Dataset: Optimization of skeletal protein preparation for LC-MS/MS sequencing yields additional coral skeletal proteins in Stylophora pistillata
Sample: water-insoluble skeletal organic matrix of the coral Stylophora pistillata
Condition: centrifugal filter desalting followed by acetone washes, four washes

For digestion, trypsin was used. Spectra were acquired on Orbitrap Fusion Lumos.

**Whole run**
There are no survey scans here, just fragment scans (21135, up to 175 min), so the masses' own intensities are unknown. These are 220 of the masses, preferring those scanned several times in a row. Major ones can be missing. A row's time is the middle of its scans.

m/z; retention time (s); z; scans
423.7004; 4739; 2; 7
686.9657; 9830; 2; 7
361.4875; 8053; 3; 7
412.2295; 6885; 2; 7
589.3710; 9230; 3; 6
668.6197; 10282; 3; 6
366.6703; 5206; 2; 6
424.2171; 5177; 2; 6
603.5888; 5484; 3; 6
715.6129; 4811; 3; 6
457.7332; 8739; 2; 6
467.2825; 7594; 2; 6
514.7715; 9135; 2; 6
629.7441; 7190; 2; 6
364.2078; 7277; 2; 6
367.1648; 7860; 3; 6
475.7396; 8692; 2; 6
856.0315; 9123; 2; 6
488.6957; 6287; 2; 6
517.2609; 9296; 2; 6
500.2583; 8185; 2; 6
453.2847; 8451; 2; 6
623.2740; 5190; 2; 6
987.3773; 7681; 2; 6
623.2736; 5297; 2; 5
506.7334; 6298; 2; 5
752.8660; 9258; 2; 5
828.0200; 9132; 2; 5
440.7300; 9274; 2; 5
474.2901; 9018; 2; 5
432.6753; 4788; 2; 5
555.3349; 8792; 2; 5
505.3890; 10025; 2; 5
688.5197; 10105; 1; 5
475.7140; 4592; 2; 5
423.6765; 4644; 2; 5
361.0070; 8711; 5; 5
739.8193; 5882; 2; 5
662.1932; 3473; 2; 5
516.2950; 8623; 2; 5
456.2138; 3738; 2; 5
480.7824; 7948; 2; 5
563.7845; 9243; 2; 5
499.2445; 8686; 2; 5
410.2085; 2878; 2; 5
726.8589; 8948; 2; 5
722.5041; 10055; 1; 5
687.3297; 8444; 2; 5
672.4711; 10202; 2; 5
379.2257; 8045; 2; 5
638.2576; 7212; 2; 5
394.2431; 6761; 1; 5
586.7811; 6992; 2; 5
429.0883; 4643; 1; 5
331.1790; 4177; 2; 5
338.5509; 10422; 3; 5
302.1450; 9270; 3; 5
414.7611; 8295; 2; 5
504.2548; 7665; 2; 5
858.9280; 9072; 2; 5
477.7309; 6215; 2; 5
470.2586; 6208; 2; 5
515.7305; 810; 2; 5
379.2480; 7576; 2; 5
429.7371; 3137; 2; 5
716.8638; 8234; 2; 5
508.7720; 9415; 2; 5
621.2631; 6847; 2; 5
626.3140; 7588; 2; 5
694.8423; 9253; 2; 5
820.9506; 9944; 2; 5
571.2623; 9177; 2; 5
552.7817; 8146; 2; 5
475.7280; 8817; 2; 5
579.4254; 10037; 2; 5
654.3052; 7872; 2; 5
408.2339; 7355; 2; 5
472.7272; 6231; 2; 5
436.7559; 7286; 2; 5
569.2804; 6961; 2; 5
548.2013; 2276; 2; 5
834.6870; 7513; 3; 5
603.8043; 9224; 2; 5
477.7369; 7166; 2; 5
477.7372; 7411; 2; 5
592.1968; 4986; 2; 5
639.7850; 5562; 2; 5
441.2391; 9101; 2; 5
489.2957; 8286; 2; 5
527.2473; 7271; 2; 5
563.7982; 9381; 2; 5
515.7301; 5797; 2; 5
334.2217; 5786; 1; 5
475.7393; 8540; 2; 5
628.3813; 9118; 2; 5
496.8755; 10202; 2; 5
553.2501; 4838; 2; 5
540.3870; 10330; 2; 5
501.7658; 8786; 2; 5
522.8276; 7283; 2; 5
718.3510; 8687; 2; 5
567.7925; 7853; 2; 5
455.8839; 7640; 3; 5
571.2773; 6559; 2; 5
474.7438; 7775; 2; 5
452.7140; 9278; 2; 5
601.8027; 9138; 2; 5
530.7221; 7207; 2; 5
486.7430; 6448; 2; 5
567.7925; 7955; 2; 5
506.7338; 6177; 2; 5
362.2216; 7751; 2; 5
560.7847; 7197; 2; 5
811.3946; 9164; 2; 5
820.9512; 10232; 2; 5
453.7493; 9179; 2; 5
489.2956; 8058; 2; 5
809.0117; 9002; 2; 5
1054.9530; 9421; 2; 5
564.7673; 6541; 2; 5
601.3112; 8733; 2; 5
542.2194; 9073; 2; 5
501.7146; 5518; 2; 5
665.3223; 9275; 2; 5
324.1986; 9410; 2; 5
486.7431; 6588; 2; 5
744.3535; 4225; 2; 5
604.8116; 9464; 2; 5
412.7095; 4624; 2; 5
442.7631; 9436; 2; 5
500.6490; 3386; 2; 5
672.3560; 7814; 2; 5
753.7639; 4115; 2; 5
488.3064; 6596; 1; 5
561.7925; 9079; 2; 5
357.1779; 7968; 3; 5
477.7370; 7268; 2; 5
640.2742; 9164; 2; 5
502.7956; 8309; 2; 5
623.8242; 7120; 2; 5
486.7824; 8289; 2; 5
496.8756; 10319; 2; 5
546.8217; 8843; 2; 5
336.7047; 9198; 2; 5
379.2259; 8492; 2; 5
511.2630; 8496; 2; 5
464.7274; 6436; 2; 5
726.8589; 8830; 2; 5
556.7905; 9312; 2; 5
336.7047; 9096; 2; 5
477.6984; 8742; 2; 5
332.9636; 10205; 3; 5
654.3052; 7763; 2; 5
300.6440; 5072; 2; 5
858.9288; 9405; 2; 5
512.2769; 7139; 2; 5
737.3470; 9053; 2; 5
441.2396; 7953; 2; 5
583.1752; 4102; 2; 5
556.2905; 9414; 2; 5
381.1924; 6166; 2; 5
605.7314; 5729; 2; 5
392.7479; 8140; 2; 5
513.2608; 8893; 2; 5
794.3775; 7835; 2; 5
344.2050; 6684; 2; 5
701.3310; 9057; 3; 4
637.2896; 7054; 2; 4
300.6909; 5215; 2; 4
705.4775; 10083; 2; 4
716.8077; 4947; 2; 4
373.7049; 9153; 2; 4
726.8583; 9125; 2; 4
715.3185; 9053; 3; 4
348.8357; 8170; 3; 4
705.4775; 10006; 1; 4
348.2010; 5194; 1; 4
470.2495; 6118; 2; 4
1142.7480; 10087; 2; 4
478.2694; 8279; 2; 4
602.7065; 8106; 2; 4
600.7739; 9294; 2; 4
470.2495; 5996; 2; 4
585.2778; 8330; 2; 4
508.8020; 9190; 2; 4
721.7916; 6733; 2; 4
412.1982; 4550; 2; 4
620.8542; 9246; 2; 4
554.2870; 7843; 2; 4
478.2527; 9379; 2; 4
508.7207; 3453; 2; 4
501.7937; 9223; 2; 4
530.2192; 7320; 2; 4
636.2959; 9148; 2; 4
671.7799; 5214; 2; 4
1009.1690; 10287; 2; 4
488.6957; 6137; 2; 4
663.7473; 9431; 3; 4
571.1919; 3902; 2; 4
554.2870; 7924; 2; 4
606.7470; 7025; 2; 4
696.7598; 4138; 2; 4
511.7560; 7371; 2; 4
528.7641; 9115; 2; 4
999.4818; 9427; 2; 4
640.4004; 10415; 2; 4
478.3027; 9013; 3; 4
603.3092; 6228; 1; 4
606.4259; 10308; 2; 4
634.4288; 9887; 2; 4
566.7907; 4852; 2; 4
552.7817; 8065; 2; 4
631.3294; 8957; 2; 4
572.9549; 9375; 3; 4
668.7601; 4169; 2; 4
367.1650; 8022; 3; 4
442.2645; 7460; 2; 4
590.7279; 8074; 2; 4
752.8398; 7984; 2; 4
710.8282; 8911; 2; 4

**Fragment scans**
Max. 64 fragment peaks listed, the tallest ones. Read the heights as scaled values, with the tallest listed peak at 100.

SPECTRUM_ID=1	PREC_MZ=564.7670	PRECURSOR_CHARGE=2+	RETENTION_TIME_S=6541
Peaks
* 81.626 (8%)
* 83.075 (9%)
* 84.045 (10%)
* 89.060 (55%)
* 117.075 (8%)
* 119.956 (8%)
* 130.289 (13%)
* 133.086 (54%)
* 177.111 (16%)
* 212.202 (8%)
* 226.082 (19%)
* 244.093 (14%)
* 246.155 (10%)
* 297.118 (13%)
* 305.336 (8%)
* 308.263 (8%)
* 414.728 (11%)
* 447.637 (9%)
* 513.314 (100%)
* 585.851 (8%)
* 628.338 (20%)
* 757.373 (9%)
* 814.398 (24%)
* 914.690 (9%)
Peak labels: y2 +AR (246.155); y5 +PGL (513.314); y6 +D (628.338); y7 +E (757.373); y8 +G (814.398); b2 +EN (244.093); b2-H2O (226.082); b3-H2O (297.118); imm E-H2O (84.045)
Candidates, best first: {"ENAGEDPGLAR": 0.99}
Protein: Dermcidin (DCD, P81605, Homo sapiens), a common contaminant

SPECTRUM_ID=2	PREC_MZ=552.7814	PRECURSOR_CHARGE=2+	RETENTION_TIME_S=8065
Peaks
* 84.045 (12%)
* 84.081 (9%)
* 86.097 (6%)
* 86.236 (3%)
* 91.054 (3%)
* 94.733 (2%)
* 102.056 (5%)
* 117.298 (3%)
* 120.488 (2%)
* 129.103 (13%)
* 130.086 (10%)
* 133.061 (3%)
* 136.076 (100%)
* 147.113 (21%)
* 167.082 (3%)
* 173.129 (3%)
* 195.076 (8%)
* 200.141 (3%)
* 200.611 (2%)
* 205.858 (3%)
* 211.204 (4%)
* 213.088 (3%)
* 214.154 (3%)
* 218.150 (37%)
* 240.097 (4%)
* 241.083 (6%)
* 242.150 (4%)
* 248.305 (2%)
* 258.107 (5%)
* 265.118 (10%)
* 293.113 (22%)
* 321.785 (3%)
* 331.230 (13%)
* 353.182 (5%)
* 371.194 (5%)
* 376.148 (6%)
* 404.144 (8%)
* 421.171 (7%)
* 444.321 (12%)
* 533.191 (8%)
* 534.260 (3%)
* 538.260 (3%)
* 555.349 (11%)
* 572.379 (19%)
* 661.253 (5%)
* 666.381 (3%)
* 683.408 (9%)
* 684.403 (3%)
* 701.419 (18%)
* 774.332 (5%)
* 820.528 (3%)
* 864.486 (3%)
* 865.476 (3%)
Peak labels: y1 +K (147.113); y2 +A (218.150); y3 +I (331.230); y4 +L (444.321); y5 +Q (572.379); y6 +E (701.419); y7 +Y (864.486); b2 +(pyro)-QE (241.083); b3 +Y (404.144); b4 +E (533.191); b5 +Q (661.253); b6 +L (774.332); y1-H2O (129.103); y1-NH3 (130.086); y2-H2O (200.141); y4-NH3^2 (214.154); y5-NH3 (555.349); y6-H2O (683.408); y6-NH3 (684.403); a1 (84.045); a2 (213.088); a3 (376.148); EQ-H2O internal (240.097); QL internal (242.150); EQ internal (258.107); EY-CO internal (265.118); EY internal (293.113); EQL-H2O internal (353.182); EQL internal (371.194); YEQ internal (421.171); YEQL internal (534.260); imm K-NH3 (84.081); imm L/I (86.097); imm E (102.056); imm Y (136.076)
Candidates, best first: {"(pyro)-QEYEQLIAK": 0.99}
Protein: Keratin, type I cytoskeletal 9 (KRT9, P35527, Homo sapiens) (or a close relative), a common contaminant

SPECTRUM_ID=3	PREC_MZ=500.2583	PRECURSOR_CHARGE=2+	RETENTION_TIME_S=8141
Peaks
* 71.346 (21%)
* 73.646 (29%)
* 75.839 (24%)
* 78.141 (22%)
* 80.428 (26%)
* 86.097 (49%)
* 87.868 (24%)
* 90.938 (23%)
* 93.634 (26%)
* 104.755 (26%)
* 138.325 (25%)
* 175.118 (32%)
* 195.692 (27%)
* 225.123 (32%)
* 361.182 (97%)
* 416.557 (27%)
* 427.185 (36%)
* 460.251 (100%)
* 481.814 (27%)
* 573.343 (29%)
Peak labels: y1 +R (175.118); y3 +GE (361.182); y4 +V (460.251); y5 +I (573.343); b2 +(pyro)-QL (225.123); b4 +DS (427.185); imm L/I (86.097)
Candidates, best first: {"(pyro)-QLDSIVGER": 0.99}
Protein: Keratin, type II cytoskeletal 5 (KRT5, P13647, Homo sapiens) (or a close relative), a common contaminant

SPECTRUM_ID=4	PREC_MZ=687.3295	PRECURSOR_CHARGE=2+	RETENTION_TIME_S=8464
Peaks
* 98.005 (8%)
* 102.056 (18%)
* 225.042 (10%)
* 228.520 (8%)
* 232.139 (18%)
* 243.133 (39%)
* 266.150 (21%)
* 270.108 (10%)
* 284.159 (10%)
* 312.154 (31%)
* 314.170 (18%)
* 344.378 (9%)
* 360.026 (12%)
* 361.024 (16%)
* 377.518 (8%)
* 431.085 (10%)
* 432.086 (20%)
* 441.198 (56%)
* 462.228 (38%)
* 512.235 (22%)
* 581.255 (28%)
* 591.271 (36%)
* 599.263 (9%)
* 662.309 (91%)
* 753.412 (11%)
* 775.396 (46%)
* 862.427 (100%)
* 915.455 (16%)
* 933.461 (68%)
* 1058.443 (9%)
Peak labels: y2 +GR (232.139); y4 +TE (462.228); y5 +E (591.271); y6 +A (662.309); y7 +L (775.396); y8 +S (862.427); y9 +A (933.461); b3 +(pyro)-QSL (312.154); b4 +E (441.198); b5 +A (512.235); b6 +S (599.263); y9-H2O (915.455); b6-H2O (581.255); a3 (284.159); LE internal (243.133); LEA internal (314.170); imm E (102.056)
Candidates, best first: {"(pyro)-QSLEASLAETEGR": 0.99}
Protein: Keratin, type I cytoskeletal 10 (KRT10, P13645, Homo sapiens) (or a close relative), a common contaminant

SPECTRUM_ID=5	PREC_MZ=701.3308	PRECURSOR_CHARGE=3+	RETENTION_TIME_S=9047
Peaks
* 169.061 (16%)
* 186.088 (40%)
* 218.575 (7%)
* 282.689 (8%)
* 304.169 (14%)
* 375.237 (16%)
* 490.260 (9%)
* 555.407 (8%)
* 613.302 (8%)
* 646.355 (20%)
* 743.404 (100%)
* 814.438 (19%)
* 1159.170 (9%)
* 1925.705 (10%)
Peak labels: y3 +LSR (375.237); y4 +D (490.260); y6 +GV (646.355); y7 +P (743.404); y8 +A (814.438); b2 +GQ (186.088); b7 (613.302); b2-NH3 (169.061)
Candidates, best first: {"GQVGGDVNVEM(ox)DAAPGVDLSR": 0.90}
Protein: Keratin, type I cytoskeletal 14 (KRT14, P02533, Homo sapiens) (or a close relative), a common contaminant

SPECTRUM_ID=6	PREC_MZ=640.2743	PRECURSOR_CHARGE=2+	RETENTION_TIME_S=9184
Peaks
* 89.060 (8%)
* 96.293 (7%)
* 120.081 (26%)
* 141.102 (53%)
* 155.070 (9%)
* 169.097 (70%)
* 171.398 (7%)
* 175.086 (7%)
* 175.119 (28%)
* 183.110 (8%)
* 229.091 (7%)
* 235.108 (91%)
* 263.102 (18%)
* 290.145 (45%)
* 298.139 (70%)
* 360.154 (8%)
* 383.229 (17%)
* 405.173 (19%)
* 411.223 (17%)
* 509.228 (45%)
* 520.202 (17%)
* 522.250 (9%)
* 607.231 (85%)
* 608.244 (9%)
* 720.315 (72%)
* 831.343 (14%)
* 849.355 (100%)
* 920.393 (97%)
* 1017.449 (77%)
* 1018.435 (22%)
Peak labels: y1 +R (175.119); y2 +D (290.145); y3 +D (405.173); y4 +D (520.202); y5 +S (607.231); y6 +I (720.315); y7 +E (849.355); y8 +A (920.393); y9 +P (1017.449); y9^2 (509.228); b2 +DF (263.102); b3 +P (360.154); y7-H2O (831.343); a2 (235.108); PA-CO internal (141.102); PA internal (169.097); PAE internal (298.139); PAEI internal (411.223); imm F (120.081)
Candidates, best first: {"DFPAEISDDDR": 0.99}
Protein: Uncharacterized protein (AWC38_SpisGene4534, A0A2B4SQ90)

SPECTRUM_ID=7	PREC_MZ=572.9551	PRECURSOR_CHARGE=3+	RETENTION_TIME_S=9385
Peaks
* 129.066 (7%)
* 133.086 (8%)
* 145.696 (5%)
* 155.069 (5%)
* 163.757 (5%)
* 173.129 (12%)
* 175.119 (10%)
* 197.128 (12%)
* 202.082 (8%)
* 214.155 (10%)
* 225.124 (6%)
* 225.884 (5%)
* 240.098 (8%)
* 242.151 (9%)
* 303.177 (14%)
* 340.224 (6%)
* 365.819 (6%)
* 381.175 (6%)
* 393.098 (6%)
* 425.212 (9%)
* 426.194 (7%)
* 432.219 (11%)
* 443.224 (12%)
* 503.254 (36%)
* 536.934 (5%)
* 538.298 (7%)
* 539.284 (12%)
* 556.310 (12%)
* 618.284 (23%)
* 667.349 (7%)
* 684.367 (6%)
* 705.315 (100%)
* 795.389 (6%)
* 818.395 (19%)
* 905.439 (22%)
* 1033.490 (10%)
Peak labels: y1 +R (175.119); y2 +Q (303.177); y3 +E (432.219); y4 +A (503.254); y5 +D (618.284); y6 +S (705.315); y7 +I (818.395); y8 +S (905.439); y9 +Q (1033.490); b2 +QI (242.151); b4 +SN (443.224); b5 +L (556.310); b6 +Q (684.367); b2-NH3 (225.124); b4-H2O (425.212); b4-NH3 (426.194); b5-H2O (538.298); b5-NH3 (539.284); b6-NH3 (667.349); b7-NH3 (795.389); a2 (214.155); SN internal (202.082)
Candidates, best first: {"QISNLQQSISDAEQR": 0.99}
Protein: Keratin, type II cytoskeletal 1 (KRT1, P04264, Homo sapiens) (or a close relative), a common contaminant

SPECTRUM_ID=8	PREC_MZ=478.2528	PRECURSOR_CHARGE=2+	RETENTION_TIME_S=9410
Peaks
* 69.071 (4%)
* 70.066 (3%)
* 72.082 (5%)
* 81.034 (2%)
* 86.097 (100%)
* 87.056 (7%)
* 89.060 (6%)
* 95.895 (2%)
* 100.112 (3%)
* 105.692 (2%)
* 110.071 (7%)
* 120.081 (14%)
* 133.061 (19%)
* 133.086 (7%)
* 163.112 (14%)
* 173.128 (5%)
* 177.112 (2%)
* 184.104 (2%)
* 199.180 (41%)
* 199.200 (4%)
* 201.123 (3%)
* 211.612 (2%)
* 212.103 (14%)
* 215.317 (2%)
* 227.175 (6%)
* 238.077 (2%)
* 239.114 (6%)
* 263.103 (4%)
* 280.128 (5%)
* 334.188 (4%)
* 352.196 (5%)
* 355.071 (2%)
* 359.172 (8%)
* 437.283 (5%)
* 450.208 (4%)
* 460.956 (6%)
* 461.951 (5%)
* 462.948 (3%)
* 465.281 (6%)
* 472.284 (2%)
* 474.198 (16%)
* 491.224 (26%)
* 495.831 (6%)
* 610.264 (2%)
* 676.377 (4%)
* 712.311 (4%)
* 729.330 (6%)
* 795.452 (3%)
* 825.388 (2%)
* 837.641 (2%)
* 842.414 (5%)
Peak labels: y1 +N (133.061); y2 +F (280.128); y4 +PN (491.224); y6 +TH (729.330); y7 +I (842.414); b2 +II (227.175); b4 +TH (465.281); b6 +PN (676.377); y2-NH3 (263.103); y4-NH3 (474.198); y7-NH3 (825.388); a2 (199.180); a4 (437.283); PN internal (212.103); TH internal (239.114); ITH-H2O internal (334.188); ITH internal (352.196); PNF internal (359.172); THPN internal (450.208); imm P (70.066); imm L/I (86.097); imm N (87.056); imm H (110.071); imm F (120.081)
Candidates, best first: {"IITHPNFN": 0.98}
Protein: Trypsin (P00761, Sus scrofa), a common contaminant

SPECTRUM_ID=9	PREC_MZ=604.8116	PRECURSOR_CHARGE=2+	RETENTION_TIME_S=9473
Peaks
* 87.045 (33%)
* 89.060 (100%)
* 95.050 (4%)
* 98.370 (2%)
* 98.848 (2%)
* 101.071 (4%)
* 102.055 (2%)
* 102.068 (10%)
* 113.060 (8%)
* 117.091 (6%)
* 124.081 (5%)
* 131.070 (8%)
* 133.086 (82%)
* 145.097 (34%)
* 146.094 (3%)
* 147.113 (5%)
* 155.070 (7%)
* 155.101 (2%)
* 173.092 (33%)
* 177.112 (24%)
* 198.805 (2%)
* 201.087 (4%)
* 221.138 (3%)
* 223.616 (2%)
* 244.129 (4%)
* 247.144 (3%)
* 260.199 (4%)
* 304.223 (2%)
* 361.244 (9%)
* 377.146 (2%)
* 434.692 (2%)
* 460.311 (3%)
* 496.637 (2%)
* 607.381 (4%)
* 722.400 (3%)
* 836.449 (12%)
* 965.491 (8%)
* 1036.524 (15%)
Peak labels: y1 +K (147.113); y2 +L (260.199); y3 +T (361.244); y4 +V (460.311); y5 +F (607.381); y6 +D (722.400); y7 +N (836.449); y8 +E (965.491); y9 +A (1036.524); b2 +TA (173.092); b3 +A (244.129); a2 (145.097); NDF internal (377.146); imm E (102.055)
Candidates, best first: {"TAAENDFVTLK": 0.99}
Protein: Keratin, type II cytoskeletal 2 epidermal (KRT2, P35908, Homo sapiens) (or a close relative), a common contaminant

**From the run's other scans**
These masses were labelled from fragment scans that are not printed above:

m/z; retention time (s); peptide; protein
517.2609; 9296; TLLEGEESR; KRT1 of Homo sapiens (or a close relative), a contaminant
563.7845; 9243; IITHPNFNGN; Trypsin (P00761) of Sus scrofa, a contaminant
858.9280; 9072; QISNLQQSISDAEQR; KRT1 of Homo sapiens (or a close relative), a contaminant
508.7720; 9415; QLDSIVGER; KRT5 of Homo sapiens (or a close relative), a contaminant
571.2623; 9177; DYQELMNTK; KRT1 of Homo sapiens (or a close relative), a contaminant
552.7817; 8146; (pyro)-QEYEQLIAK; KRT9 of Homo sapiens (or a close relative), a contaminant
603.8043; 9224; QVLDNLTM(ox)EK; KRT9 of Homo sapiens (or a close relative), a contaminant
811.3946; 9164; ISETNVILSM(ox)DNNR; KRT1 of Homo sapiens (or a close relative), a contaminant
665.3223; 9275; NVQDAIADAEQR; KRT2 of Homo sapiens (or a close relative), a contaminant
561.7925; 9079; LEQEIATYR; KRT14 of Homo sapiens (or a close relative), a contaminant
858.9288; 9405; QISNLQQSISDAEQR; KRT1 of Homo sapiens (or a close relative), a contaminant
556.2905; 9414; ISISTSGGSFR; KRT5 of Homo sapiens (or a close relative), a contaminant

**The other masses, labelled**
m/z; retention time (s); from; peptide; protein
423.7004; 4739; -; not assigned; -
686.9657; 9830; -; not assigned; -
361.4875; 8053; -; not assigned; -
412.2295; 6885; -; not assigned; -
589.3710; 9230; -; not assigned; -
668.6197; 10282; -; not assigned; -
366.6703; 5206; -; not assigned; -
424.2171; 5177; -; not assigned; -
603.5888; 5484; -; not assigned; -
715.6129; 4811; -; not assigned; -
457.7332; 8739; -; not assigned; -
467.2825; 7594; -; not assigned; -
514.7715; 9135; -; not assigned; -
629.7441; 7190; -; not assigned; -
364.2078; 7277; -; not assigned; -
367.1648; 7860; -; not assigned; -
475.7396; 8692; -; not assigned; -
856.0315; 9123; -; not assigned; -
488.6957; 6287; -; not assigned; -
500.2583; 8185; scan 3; (pyro)-QLDSIVGER; KRT5 of Homo sapiens (or a close relative), a contaminant
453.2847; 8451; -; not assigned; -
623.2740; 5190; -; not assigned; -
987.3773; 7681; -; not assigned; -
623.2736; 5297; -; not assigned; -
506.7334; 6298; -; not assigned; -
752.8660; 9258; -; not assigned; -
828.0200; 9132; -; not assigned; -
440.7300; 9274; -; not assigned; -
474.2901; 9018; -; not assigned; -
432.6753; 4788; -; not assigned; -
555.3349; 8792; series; likely a PEG-type polymer or detergent, in a series 44.026 Da apart in neutral mass; -
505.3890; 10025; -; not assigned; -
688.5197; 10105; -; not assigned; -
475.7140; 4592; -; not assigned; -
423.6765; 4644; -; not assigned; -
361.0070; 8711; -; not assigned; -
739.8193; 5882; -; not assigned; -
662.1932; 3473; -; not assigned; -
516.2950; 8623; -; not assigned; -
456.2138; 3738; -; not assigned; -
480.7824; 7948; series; likely a PEG-type polymer or detergent, in a series 44.026 Da apart in neutral mass; -
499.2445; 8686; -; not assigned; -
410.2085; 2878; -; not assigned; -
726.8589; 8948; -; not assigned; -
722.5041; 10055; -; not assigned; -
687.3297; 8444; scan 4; (pyro)-QSLEASLAETEGR; KRT10 of Homo sapiens (or a close relative), a contaminant
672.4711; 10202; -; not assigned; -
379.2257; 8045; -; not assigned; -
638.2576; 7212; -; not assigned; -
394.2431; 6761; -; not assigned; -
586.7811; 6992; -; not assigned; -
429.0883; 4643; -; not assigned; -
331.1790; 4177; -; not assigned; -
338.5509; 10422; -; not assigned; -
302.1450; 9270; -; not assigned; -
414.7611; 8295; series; likely a PEG-type polymer or detergent, in a series 44.026 Da apart in neutral mass; -
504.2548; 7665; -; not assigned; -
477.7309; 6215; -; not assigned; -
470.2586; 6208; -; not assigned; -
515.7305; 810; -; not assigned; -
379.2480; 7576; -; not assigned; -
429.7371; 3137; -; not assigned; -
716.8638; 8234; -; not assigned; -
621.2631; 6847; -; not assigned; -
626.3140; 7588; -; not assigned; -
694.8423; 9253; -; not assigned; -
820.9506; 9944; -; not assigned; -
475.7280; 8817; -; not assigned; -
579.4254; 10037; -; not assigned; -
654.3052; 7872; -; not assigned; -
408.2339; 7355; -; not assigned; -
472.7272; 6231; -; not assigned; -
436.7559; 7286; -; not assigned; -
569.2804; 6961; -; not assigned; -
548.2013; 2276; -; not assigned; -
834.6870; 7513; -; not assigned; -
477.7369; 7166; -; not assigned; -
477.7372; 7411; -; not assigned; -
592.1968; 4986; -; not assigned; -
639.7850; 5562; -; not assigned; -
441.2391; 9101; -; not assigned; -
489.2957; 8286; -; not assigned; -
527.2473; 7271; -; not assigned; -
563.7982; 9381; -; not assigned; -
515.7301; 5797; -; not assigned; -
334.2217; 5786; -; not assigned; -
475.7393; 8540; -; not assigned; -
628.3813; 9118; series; likely a PEG-type polymer or detergent, in a series 44.026 Da apart in neutral mass; -
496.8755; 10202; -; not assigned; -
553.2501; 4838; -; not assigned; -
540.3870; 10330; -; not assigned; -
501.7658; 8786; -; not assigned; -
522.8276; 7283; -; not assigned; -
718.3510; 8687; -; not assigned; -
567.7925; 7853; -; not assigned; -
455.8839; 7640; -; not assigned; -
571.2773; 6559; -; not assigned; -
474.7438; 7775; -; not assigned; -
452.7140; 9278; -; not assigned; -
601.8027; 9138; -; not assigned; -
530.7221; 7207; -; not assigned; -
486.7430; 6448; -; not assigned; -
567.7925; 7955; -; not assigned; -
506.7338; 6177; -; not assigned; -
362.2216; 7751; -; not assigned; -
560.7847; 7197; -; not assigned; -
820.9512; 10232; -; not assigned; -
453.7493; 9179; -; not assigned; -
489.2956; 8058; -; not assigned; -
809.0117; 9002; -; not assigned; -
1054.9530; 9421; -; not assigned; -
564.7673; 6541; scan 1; ENAGEDPGLAR; DCD of Homo sapiens, a contaminant
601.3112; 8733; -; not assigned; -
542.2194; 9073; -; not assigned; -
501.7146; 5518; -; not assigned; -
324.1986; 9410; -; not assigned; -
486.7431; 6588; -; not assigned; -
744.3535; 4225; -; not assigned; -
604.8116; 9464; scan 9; TAAENDFVTLK; KRT2 of Homo sapiens (or a close relative), a contaminant
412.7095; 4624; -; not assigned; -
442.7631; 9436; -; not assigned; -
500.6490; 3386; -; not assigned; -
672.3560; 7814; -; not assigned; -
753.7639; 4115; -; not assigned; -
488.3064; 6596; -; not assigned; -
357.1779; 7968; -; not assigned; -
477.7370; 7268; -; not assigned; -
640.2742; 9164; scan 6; DFPAEISDDDR; Uncharacterized protein (A0A2B4SQ90)
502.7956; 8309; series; likely a PEG-type polymer or detergent, in a series 44.026 Da apart in neutral mass; -
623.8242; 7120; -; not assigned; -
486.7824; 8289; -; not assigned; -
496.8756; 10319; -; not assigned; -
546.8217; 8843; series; likely a PEG-type polymer or detergent, in a series 44.026 Da apart in neutral mass; -
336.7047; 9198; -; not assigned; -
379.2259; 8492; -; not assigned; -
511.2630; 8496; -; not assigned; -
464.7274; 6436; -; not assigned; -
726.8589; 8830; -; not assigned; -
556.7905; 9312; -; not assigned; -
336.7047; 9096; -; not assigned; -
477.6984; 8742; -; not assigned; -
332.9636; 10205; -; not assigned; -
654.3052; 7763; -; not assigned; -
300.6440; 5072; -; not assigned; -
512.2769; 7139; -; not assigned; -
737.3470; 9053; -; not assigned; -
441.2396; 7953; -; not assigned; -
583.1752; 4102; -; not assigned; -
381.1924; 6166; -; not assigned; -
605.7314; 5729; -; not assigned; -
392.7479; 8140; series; likely a PEG-type polymer or detergent, in a series 44.026 Da apart in neutral mass; -
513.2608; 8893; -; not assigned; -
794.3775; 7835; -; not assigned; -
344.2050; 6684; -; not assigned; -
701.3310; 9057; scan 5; GQVGGDVNVEM(ox)DAAPGVDLSR; KRT14 of Homo sapiens (or a close relative), a contaminant
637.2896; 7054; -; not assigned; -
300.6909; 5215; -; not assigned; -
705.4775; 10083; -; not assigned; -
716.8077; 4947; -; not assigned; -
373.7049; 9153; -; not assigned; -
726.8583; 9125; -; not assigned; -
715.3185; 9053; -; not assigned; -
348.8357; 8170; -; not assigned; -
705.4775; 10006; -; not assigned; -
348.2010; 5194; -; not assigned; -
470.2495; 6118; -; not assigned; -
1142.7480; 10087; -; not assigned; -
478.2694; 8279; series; likely a PEG-type polymer or detergent, in a series 44.026 Da apart in neutral mass; -
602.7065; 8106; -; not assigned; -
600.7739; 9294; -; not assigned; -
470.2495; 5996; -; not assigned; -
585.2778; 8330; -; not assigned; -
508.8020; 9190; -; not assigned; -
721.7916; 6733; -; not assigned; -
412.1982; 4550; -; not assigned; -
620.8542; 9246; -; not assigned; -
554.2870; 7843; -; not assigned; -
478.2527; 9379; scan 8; IITHPNFN; Trypsin (P00761) of Sus scrofa, a contaminant
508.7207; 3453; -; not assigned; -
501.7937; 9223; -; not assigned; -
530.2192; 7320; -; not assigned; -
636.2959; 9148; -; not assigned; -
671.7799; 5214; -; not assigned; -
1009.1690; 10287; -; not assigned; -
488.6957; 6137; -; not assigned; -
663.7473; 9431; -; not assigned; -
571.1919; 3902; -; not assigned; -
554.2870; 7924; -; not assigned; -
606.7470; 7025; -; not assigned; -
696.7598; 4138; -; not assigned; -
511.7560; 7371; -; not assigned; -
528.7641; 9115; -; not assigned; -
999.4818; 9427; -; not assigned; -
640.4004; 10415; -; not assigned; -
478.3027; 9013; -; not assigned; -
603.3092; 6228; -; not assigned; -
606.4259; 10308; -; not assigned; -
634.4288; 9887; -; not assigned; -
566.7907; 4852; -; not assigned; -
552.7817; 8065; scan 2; (pyro)-QEYEQLIAK; KRT9 of Homo sapiens (or a close relative), a contaminant
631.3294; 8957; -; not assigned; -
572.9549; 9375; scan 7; QISNLQQSISDAEQR; KRT1 of Homo sapiens (or a close relative), a contaminant
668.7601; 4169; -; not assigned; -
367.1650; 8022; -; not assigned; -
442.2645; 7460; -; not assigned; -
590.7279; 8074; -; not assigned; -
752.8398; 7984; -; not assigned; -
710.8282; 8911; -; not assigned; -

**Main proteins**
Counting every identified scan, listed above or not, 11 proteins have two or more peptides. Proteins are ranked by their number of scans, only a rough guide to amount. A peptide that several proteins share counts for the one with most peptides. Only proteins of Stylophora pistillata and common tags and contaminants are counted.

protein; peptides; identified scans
Keratin, type II cytoskeletal 1 (KRT1, P04264, Homo sapiens), a common contaminant; 27; 376
Keratin, type I cytoskeletal 9 (KRT9, P35527, Homo sapiens), a common contaminant; 23; 353
Trypsin (P00761, Sus scrofa), a common contaminant; 15; 241
Keratin, type I cytoskeletal 10 (KRT10, P13645, Homo sapiens), a common contaminant; 16; 188
Keratin, type II cytoskeletal 2 epidermal (KRT2, P35908, Homo sapiens), a common contaminant; 16; 149
Keratin, type II cytoskeletal 5 (KRT5, P13647, Homo sapiens), a common contaminant; 12; 81
Uncharacterized protein (AWC38_SpisGene4534, A0A2B4SQ90); 5; 57
Keratin, type I cytoskeletal 14 (KRT14, P02533, Homo sapiens), a common contaminant; 7; 38
Dermcidin (DCD, P81605, Homo sapiens), a common contaminant; 2; 17
Keratin, type II cytoskeletal 6A (KRT6A, P02538, Homo sapiens), a common contaminant; 6; 15
carbonic anhydrase (CA2, C0IX24); 2; 2